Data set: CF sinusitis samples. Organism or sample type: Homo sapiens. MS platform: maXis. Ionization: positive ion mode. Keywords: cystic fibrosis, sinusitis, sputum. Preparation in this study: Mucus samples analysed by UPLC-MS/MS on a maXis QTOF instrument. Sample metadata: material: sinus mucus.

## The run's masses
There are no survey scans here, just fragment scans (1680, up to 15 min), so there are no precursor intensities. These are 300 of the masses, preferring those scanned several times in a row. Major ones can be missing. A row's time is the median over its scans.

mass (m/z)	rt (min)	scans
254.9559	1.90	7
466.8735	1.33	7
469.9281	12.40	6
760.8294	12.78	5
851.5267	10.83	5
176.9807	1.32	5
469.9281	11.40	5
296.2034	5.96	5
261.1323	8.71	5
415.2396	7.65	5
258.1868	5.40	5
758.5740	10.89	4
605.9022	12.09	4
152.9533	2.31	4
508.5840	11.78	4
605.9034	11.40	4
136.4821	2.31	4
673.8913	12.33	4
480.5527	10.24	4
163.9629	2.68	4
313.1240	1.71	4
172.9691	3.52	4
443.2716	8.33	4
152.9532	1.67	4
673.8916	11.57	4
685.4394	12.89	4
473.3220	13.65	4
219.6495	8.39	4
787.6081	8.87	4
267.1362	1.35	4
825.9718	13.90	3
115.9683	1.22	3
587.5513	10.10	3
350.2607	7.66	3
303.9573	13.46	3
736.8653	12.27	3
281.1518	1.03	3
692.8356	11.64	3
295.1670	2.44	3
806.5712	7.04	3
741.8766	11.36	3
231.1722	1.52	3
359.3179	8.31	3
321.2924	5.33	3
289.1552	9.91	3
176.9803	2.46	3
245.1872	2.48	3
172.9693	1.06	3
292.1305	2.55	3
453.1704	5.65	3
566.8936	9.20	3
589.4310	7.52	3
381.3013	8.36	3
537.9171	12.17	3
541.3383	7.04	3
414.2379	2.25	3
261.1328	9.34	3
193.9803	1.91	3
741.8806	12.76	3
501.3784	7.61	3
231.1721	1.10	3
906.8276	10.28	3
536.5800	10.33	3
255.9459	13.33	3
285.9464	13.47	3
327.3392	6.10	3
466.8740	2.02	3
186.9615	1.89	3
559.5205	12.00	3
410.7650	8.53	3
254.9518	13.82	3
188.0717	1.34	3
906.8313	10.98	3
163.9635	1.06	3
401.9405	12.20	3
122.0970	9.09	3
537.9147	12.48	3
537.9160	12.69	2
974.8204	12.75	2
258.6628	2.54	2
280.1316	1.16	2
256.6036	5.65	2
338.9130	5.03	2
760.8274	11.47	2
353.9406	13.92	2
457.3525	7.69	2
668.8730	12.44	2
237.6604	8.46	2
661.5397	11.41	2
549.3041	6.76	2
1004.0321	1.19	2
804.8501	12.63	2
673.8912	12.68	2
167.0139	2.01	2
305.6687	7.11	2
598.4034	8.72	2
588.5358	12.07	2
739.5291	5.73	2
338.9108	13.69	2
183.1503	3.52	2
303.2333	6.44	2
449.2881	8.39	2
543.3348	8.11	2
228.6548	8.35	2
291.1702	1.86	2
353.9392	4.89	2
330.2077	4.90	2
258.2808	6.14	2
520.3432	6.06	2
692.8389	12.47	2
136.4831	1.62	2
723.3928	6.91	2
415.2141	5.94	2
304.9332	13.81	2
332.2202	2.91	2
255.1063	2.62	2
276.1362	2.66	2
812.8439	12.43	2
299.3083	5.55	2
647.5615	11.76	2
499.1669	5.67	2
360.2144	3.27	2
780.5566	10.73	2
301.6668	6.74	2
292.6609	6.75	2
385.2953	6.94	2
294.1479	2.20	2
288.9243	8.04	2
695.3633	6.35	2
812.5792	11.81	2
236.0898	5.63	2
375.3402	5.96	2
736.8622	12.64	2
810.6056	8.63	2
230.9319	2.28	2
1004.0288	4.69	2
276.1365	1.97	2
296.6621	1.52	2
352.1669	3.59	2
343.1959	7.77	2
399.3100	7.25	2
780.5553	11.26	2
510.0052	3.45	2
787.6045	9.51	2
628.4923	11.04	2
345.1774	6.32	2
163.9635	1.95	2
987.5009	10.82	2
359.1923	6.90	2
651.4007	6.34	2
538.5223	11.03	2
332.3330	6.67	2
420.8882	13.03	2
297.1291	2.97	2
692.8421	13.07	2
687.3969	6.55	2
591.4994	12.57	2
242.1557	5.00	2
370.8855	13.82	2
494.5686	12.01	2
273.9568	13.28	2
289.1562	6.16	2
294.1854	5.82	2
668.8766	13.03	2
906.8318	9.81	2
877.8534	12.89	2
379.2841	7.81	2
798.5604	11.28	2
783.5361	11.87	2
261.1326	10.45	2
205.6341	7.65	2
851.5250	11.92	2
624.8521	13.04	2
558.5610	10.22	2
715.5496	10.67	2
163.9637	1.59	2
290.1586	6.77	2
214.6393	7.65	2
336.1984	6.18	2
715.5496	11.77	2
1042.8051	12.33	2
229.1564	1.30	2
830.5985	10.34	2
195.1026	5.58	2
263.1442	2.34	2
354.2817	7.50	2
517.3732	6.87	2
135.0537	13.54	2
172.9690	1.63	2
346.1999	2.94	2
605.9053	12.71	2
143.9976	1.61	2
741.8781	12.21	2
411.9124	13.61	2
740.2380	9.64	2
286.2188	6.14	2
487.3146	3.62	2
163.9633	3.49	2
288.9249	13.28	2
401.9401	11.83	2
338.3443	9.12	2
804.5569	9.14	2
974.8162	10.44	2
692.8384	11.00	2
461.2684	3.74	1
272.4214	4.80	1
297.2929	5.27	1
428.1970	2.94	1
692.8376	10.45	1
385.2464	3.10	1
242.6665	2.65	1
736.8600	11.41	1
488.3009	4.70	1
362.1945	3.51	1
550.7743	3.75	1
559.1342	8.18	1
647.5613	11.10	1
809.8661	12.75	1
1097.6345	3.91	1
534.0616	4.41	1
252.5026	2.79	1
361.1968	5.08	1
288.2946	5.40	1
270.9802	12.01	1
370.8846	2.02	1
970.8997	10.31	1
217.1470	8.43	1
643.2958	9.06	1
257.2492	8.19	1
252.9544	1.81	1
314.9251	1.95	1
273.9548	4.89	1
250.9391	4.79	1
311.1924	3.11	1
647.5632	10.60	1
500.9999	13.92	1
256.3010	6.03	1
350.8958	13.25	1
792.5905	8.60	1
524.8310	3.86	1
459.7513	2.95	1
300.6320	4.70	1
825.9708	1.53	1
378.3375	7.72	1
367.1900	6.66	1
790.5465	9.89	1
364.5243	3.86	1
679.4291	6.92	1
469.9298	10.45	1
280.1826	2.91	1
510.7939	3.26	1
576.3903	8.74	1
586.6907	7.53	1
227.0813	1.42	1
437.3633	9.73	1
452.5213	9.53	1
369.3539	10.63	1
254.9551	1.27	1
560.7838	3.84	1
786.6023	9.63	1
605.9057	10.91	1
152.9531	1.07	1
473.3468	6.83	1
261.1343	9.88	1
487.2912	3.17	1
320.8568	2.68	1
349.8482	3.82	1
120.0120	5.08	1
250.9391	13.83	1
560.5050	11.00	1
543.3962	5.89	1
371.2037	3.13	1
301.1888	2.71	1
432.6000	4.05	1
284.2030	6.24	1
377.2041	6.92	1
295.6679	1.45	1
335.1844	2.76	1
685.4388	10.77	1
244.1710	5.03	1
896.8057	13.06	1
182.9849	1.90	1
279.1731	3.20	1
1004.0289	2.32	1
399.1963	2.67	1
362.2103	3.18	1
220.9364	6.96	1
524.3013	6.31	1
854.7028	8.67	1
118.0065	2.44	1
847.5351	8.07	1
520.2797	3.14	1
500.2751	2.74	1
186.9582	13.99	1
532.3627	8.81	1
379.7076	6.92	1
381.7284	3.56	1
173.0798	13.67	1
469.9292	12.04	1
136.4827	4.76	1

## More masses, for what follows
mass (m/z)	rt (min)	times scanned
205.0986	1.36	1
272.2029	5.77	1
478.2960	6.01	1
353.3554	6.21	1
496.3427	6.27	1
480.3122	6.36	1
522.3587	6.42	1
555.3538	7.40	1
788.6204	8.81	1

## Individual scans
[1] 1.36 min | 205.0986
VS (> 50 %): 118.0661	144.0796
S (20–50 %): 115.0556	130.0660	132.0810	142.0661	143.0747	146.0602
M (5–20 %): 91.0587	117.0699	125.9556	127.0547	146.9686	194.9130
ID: [M+H]+ of C11H12N2O2; best candidate, uncertain: Tryptophan, NC(Cc1c[nH]c2ccccc12)C(=O)O. A better scan would help confirm this.
Peaks:
146.0602: C9H8NO+
143.0747: C10H9N+•
142.0661: C10H8N+
132.0810: C9H10N+
130.0660: C9H8N+
127.0547: C10H7+
118.0661: C8H8N+
117.0699: C9H9+
115.0556: C9H7+
Structure candidates for C11H12N2O2 [M+H]+, most likely first:
0.53 Tryptophan, NC(Cc1c[nH]c2ccccc12)C(=O)O
0.47 other

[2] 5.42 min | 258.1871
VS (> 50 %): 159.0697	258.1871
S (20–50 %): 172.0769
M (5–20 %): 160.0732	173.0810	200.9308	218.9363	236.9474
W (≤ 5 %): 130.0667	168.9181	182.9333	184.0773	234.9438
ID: C17H24NO+; most likely C17H23NO as [M+H]+. No structure assigned.
Peaks:
258.1871: C17H24NO+ precursor
172.0769: C11H10NO+
159.0697: C10H9NO+•
130.0667: C9H8N+
Structure candidates for C17H23NO [M+H]+, most likely first:
0.29 2-n-octyl-4-hydroxyquinoline, CCCCCCCCc1cc(=O)c2ccccc2[nH]1
0.17 2-(4-methylheptyl)-1H-quinolin-4-one, CCCC(C)CCCc1cc(=O)c2ccccc2[nH]1
0.12 2-(5-methylheptyl)-1H-quinolin-4-one, CCC(C)CCCCc1cc(=O)c2ccccc2[nH]1
0.05 2-(6-methylheptyl)-1H-quinolin-4-one, CC(C)CCCCCc1cc(=O)c2ccccc2[nH]1
0.37 other

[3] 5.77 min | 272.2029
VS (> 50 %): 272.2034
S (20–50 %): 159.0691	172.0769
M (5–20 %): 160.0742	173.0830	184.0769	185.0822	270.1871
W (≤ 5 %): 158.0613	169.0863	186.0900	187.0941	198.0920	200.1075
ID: Tentatively 2-Nonylquinolin-4(1h)-One, CCCCCCCCCc1cc(=O)c2ccccc2[nH]1 or a related isomer (C18H25NO, [M+H]+). A better scan would help confirm this.
Peaks:
272.2034: C18H26NO+ precursor
200.1075: C13H14NO+
172.0769: C11H10NO+
159.0691: C10H9NO+•
158.0613: C10H8NO+
Structure candidates for C18H25NO [M+H]+, most likely first:
0.25 2-Nonylquinolin-4(1h)-One, CCCCCCCCCc1cc(=O)c2ccccc2[nH]1
0.75 other

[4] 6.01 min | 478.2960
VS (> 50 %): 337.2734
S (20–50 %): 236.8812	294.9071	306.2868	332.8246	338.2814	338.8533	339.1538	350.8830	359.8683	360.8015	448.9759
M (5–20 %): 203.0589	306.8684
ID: [M+H]+ of LPE 18:2, C23H44NO7P (rule-based lipid annotation). Double-bond position and branching are not determined.
Peaks:
203.0589: C11H9NO3+•

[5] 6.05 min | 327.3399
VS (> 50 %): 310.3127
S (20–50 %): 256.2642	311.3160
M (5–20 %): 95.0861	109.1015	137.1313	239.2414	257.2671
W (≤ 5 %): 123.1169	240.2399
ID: Likely palmitoylputrescine, CCCCCCCCCCCCCCCC(=O)NCCCCN or a close isomer (C20H42N2O, [M+H]+).
Peaks:
310.3127: C20H40NO+
256.2642: C16H34NO+
123.1169: C9H15+
109.1015: C8H13+
95.0861: C7H11+
Structure candidates for C20H42N2O [M+H]+, most likely first:
0.21 palmitoylputrescine, CCCCCCCCCCCCCCCC(=O)NCCCCN
0.07 N-(2-aminoethyl)octadecanamide, CCCCCCCCCCCCCCCCCC(=O)NCCN
0.72 other

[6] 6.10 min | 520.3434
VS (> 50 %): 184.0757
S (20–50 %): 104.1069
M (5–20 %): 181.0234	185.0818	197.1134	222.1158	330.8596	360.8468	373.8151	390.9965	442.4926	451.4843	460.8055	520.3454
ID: LPC 18:2, C26H50NO7P, [M+H]+; lysophosphatidylcholine by its class-specific fragments.
Peaks:
520.3454: C26H51NO7P+ precursor
184.0757: C12H10NO+
104.1069: C5H14NO+

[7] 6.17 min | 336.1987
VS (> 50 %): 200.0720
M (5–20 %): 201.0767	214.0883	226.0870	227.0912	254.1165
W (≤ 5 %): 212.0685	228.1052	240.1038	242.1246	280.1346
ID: [M+H]+ of C22H25NO2; best candidate, uncertain: CC=CC1Oc2c(-c3ccccc3)c[nH]c(=O)c2C2C(C)CCCC12.
Peaks:
280.1346: C18H18NO2+
240.1038: C15H14NO2+
226.0870: C14H12NO2+
214.0883: C13H12NO2+
200.0720: C12H10NO2+
Structure candidates for C22H25NO2 [M+H]+, most likely first:
0.55 CC=CC1Oc2c(-c3ccccc3)c[nH]c(=O)c2C2C(C)CCCC12
0.03 CC1CCCC2C=CC(C)C3(C(=O)NC=C(c4ccccc4)C3=O)C12
0.42 other

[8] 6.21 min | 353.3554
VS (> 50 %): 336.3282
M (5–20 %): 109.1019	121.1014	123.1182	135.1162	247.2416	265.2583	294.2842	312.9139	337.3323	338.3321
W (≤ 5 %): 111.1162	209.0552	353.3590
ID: Likely the lipid FA 18:1 amide of putrescine (C22H44N2O, [M+H]+).
Peaks:
336.3282: C22H42NO+
123.1182: C9H15+
121.1014: C9H13+
109.1019: C8H13+

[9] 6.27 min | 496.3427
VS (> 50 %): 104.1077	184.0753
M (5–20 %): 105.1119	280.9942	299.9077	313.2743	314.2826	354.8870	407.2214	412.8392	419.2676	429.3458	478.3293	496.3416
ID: [M+H]+ of LPC 16:0, C24H50NO7P (rule-based lipid annotation). Branching and the place of the chain on the backbone are not determined.
Peaks:
496.3416: C24H51NO7P+ precursor
478.3293: C24H49NO6P+
313.2743: C19H37O3+
104.1077: C5H14NO+

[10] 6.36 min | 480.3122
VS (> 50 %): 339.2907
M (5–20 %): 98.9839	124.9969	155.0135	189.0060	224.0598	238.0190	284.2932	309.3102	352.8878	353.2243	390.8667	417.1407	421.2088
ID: lysophosphatidylethanolamine; LPE 18:1; C23H46NO7P; [M+H]+.
Peaks:
353.2243: C20H34O3P+
339.2907: C21H39O3+
224.0598: C11H13O3P+•
98.9839: H4O4P+

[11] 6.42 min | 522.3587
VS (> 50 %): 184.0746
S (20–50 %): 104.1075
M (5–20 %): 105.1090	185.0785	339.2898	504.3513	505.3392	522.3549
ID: LPC 18:1, C26H52NO7P, [M+H]+; lysophosphatidylcholine by its class-specific fragments. The chain is known only by its carbons and double bonds.
Peaks:
522.3549: C26H53NO7P+ precursor
339.2898: C21H39O3+
184.0746: C5H15NO4P+
104.1075: C5H14NO+

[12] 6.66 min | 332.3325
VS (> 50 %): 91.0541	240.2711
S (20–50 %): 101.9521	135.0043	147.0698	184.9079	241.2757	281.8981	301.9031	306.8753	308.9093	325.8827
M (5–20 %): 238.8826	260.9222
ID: Tentatively Benzyl-dimethyl-tetradecylammonium, CCCCCCCCCCCCCC[N+](C)(C)Cc1ccccc1 or a related isomer (C23H42N, [M]+). Much of the strong signal is not assigned to this ion.

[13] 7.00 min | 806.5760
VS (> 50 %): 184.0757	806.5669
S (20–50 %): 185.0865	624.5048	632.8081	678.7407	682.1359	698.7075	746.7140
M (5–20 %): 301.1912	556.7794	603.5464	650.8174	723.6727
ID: [M+H]+ of PC 38:6, C46H80NO8P (rule-based lipid annotation).
Peaks:
806.5669: C46H81NO8P+ precursor
624.5048: C40H66NO4+
184.0757: C12H10NO+

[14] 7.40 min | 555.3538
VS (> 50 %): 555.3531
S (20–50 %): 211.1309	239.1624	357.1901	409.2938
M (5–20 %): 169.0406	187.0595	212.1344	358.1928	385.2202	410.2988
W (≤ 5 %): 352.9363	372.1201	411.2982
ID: Tentatively CCCCCCCCCC(CC(=O)O)OC(=O)CC(CCCCCCC)OC1OC(C)C(O)C(O)C1O or a related isomer (C28H52O9, [M+Na]+).
Peaks:
555.3531: C28H52NaO9+ precursor
409.2938: C22H42NaO5+
385.2202: C18H34NaO7+
357.1901: C16H30NaO7+
239.1624: C12H24NaO3+
211.1309: C10H20NaO3+
187.0595: C6H12NaO5+
Structure candidates for C28H52O9 [M+Na]+, most likely first:
0.40 CCCCCCCCCC(CC(=O)O)OC(=O)CC(CCCCCCC)OC1OC(C)C(O)C(O)C1O
0.15 CCCCCCCCCC(CC(=O)OC(CCCCCCC)CC(=O)O)OC1OC(C)C(O)C(O)C1O
0.45 other

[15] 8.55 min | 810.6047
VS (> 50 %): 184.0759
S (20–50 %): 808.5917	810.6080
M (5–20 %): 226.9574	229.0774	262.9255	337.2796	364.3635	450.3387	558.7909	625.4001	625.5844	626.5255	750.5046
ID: [M+H]+ of PC 38:4, C46H84NO8P (rule-based lipid annotation).
Peaks:
810.6080: C46H85NO8P+ precursor
450.3387: C23H49NO5P+
337.2796: C24H35N+•
184.0759: C12H10NO+

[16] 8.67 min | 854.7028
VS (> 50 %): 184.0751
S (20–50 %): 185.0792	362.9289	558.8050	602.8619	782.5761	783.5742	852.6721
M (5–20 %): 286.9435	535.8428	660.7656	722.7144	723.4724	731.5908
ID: ether phosphatidylcholine; PC O-42:3; C50H96NO7P; [M+H]+.
Peaks:
184.0751: C5H15NO4P+

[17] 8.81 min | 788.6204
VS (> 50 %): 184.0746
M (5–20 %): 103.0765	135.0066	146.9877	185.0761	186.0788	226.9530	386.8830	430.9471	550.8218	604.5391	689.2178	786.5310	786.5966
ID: Likely the lipid PC 36:1 (C44H86NO8P, [M+H]+).
Peaks:
184.0746: C5H15NO4P+
103.0765: C5H11O2+

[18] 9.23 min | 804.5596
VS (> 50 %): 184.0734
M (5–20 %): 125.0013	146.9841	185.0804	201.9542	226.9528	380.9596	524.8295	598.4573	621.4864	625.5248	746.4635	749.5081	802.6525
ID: Likely the lipid PC 38:7 (C46H78NO8P, [M+H]+).

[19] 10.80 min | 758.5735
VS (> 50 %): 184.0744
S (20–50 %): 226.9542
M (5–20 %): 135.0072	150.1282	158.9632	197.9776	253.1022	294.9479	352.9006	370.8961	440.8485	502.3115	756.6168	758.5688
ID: Level 3: PC 34:2 | C42H80NO8P | [M+H]+. Only the total of carbons and double bonds is known.
Peaks:
758.5688: C42H81NO8P+ precursor
253.1022: C20H13+
184.0744: C5H15NO4P+
150.1282: C10H16N+

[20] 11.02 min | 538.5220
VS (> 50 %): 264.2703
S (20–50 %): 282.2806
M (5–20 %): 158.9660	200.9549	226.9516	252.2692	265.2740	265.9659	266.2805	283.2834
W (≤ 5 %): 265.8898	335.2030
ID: [M+H]+ of Cer 18:1;O2/16:0, C34H67NO3 (rule-based lipid annotation).
Peaks:
282.2806: C18H36NO+
264.2703: C18H34N+
252.2692: C17H34N+

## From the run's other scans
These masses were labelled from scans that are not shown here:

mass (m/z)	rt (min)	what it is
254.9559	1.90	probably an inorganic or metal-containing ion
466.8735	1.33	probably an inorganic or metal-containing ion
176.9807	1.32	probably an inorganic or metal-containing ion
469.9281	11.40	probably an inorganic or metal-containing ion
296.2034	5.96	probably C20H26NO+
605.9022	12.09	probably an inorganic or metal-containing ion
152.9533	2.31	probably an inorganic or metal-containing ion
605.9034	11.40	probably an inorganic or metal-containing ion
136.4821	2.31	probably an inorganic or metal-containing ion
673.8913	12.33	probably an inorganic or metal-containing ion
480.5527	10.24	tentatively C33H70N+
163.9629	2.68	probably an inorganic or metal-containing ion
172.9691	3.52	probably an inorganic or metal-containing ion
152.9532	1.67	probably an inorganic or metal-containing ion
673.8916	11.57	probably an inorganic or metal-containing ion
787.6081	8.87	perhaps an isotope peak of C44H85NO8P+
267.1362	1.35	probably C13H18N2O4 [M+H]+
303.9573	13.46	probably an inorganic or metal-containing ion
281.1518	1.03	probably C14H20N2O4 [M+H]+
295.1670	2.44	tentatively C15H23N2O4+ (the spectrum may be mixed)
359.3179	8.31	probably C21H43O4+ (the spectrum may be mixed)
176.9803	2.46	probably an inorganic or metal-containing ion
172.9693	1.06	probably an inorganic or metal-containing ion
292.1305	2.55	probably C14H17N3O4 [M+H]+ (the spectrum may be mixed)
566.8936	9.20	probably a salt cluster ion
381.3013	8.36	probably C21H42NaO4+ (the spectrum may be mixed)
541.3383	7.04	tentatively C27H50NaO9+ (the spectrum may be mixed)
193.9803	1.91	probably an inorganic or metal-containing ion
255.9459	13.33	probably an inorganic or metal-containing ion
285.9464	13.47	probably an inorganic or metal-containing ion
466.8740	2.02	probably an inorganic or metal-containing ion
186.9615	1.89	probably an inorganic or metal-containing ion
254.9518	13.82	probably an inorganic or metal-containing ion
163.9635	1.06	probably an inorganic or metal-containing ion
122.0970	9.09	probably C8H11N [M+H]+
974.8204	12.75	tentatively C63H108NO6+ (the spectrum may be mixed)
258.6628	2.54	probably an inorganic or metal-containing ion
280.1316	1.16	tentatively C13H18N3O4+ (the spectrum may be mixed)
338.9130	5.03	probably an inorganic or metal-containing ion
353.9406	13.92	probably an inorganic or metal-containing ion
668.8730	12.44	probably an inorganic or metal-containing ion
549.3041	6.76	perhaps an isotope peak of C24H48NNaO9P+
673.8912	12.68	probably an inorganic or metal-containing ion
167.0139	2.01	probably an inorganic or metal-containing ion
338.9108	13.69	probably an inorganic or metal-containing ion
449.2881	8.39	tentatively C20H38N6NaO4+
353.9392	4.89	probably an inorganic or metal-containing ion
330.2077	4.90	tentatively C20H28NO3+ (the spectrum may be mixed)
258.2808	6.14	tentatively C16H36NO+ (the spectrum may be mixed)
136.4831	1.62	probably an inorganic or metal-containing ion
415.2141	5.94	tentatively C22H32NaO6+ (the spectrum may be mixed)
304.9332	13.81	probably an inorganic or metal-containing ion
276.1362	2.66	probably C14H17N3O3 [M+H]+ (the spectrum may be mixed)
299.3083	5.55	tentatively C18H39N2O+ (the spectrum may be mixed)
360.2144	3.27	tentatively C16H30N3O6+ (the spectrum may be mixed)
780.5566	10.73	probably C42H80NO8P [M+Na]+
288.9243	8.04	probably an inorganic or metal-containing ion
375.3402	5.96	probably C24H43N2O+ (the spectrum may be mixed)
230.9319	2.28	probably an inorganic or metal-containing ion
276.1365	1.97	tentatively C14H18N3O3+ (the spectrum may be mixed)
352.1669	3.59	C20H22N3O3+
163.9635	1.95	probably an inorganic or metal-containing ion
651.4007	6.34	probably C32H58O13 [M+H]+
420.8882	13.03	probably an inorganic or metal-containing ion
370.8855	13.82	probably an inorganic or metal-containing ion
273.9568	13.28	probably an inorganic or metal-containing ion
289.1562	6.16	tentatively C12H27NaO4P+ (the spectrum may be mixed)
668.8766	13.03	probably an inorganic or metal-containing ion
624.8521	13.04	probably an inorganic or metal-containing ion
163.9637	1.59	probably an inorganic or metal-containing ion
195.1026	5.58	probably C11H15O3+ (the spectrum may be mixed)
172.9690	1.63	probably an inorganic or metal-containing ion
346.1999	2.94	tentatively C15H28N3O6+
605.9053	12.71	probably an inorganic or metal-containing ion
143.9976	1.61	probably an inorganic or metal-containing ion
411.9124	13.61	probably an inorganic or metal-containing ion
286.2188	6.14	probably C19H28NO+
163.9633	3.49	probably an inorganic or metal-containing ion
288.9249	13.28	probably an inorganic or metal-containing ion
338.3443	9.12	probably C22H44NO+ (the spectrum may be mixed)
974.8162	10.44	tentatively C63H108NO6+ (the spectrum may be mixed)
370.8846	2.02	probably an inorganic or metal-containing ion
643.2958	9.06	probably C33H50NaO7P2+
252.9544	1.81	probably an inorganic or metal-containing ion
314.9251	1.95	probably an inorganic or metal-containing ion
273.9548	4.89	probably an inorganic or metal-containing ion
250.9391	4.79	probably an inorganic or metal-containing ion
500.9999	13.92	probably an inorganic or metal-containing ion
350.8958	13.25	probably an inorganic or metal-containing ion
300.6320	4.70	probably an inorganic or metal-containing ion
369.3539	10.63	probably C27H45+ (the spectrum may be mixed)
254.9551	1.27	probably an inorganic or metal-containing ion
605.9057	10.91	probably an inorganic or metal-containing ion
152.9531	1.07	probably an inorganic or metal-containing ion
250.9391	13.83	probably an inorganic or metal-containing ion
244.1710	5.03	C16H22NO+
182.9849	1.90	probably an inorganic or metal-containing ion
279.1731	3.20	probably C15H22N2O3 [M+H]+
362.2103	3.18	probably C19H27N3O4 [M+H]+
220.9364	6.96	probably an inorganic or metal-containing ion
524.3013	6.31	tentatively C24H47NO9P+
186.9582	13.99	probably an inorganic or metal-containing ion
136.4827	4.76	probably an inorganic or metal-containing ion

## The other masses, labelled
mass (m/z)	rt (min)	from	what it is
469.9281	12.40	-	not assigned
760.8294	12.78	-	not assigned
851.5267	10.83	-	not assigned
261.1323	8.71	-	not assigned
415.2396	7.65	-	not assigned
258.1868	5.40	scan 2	probably C17H23NO [M+H]+
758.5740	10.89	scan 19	PC 34:2, C42H80NO8P [M+H]+
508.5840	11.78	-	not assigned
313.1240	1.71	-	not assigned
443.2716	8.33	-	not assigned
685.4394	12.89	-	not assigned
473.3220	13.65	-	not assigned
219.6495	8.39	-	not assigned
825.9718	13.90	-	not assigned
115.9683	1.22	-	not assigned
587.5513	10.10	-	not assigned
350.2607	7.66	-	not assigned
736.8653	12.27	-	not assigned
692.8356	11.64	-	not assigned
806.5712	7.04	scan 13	PC 38:6, C46H80NO8P [M+H]+
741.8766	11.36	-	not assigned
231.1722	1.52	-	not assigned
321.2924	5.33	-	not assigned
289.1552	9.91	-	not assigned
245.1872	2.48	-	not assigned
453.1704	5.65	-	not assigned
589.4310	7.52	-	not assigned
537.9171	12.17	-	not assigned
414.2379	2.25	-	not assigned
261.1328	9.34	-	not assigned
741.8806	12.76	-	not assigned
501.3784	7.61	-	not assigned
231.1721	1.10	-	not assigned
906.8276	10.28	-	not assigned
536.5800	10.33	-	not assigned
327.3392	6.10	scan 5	likely palmitoylputrescine or an isomer, C20H42N2O [M+H]+
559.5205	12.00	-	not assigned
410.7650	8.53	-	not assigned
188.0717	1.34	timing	probably [M+H-NH3]+ of the molecule that gives 205.0986 (tentatively Tryptophan)
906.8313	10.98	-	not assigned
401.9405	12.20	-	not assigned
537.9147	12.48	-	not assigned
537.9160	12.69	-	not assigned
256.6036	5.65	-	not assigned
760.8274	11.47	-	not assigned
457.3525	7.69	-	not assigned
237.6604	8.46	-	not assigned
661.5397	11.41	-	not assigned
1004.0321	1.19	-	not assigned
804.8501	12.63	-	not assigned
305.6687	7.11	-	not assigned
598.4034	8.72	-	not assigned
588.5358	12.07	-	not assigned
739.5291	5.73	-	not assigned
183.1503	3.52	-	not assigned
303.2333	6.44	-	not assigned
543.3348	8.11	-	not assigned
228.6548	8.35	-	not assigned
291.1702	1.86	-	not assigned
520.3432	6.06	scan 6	LPC 18:2, C26H50NO7P [M+H]+
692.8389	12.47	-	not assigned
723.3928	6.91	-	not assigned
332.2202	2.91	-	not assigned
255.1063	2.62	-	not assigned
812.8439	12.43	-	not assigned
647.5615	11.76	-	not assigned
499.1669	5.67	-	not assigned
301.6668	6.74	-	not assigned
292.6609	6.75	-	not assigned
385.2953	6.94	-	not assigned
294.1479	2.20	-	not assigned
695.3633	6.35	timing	probably [M+2Na-H]+ of the molecule that gives 651.4007 (C32H58O13)
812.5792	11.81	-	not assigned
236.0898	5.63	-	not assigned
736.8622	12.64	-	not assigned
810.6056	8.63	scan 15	PC 38:4, C46H84NO8P [M+H]+
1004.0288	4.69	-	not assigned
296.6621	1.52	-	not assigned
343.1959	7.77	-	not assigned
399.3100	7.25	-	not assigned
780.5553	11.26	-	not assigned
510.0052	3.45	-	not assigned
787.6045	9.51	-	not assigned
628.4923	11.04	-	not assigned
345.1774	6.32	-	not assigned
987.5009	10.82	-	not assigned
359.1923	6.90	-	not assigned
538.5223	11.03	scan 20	Cer 18:1;O2/16:0, C34H67NO3 [M+H]+
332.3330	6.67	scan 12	tentatively Benzyl-dimethyl-tetradecylammonium or an isomer, C23H42N [M]+ (the spectrum may be mixed), usually a lab contaminant
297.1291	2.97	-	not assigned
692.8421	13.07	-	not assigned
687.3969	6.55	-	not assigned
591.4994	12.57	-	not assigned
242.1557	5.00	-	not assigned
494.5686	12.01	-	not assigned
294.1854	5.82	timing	probably [M+Na]+ of the molecule that gives 272.2029 (tentatively 2-Nonylquinolin-4(1h)-One or an isomer)
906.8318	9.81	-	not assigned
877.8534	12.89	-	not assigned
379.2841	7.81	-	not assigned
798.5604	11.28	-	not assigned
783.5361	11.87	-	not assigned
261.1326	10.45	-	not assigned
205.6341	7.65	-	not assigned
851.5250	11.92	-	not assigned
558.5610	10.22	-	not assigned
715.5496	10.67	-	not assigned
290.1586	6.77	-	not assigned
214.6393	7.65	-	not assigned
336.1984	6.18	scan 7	tentatively CC=CC1Oc2c(-c3ccccc3)c[nH]c(=O)c2C2C(C)CCCC12, C22H25NO2 [M+H]+
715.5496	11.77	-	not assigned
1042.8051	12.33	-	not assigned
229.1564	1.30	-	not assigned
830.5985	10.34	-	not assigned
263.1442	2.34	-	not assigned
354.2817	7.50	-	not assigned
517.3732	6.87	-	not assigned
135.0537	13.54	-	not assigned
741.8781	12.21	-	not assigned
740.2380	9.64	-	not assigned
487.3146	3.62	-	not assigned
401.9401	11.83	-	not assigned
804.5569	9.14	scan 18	likely PC 38:7, C46H78NO8P [M+H]+
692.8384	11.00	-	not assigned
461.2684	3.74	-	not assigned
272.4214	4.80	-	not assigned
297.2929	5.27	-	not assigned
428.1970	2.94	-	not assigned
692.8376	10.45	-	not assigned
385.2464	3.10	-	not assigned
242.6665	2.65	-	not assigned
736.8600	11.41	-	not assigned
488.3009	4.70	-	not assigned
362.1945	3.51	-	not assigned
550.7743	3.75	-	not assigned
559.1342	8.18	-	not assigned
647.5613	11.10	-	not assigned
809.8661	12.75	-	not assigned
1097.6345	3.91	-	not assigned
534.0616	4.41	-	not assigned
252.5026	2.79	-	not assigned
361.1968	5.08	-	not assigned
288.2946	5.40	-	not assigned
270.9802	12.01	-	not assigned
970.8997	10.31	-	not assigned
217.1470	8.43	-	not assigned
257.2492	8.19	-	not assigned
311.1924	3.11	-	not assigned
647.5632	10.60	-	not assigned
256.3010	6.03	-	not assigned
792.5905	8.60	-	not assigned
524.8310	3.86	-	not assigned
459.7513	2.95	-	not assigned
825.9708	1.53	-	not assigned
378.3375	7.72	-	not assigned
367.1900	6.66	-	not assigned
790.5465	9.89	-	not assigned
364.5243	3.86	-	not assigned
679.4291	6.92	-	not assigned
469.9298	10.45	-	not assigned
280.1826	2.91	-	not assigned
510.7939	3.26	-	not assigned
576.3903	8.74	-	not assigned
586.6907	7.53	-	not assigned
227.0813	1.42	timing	probably [M+Na]+ of the molecule that gives 205.0986 (tentatively Tryptophan)
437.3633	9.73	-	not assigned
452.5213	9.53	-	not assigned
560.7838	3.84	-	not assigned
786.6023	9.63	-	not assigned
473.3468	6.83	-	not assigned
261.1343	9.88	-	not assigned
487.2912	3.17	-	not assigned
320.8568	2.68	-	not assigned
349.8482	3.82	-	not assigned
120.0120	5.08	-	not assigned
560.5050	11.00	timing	probably [M+Na]+ of the molecule that gives 538.5223 (Cer 18:1;O2/16:0)
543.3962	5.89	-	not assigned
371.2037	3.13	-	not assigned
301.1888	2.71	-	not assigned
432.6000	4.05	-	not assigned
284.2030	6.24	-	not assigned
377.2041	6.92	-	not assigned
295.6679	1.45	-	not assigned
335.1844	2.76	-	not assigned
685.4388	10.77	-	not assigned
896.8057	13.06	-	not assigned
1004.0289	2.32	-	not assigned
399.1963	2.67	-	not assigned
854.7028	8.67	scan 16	PC O-42:3, C50H96NO7P [M+H]+
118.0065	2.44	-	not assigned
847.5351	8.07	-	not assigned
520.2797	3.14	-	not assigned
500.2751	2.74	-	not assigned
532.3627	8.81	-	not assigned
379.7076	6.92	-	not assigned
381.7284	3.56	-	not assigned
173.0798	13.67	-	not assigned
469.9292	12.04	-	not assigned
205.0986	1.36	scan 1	tentatively Tryptophan, C11H12N2O2 [M+H]+
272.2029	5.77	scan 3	tentatively 2-Nonylquinolin-4(1h)-One or an isomer, C18H25NO [M+H]+
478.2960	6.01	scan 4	LPE 18:2, C23H44NO7P [M+H]+
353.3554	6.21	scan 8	likely FA 18:1 amide of putrescine, C22H44N2O [M+H]+
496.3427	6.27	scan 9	LPC 16:0, C24H50NO7P [M+H]+
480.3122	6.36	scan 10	LPE 18:1, C23H46NO7P [M+H]+
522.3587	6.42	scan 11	LPC 18:1, C26H52NO7P [M+H]+
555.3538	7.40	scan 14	tentatively CCCCCCCCCC(CC(=O)O)OC(=O)CC(CCCCCCC)OC1OC(C)C(O)C(O)C1O or an isomer, C28H52O9 [M+Na]+
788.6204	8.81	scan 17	likely PC 36:1, C44H86NO8P [M+H]+

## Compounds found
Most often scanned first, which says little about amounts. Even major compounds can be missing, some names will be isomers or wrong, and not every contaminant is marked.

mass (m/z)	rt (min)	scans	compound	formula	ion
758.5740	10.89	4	PC 34:2	C42H80NO8P	[M+H]+
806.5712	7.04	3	PC 38:6	C46H80NO8P	[M+H]+
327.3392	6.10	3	likely palmitoylputrescine or an isomer	C20H42N2O	[M+H]+
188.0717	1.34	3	tentatively Tryptophan	C11H12N2O2	probably [M+H-NH3]+
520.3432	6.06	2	LPC 18:2	C26H50NO7P	[M+H]+
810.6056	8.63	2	PC 38:4	C46H84NO8P	[M+H]+
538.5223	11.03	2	Cer 18:1;O2/16:0	C34H67NO3	[M+H]+
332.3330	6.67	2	tentatively Benzyl-dimethyl-tetradecylammonium or an isomer (the spectrum may be mixed), usually a lab contaminant	C23H42N	[M]+
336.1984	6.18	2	tentatively CC=CC1Oc2c(-c3ccccc3)c[nH]c(=O)c2C2C(C)CCCC12	C22H25NO2	[M+H]+
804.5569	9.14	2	likely PC 38:7	C46H78NO8P	[M+H]+
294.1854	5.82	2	tentatively 2-Nonylquinolin-4(1h)-One or an isomer	C18H25NO	probably [M+Na]+
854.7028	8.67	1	PC O-42:3	C50H96NO7P	[M+H]+
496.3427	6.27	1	LPC 16:0	C24H50NO7P	[M+H]+
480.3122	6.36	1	LPE 18:1	C23H46NO7P	[M+H]+
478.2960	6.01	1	LPE 18:2	C23H44NO7P	[M+H]+
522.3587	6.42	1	LPC 18:1	C26H52NO7P	[M+H]+
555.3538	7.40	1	tentatively CCCCCCCCCC(CC(=O)O)OC(=O)CC(CCCCCCC)OC1OC(C)C(O)C(O)C1O or an isomer	C28H52O9	[M+Na]+
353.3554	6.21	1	likely FA 18:1 amide of putrescine	C22H44N2O	[M+H]+
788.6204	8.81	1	likely PC 36:1	C44H86NO8P	[M+H]+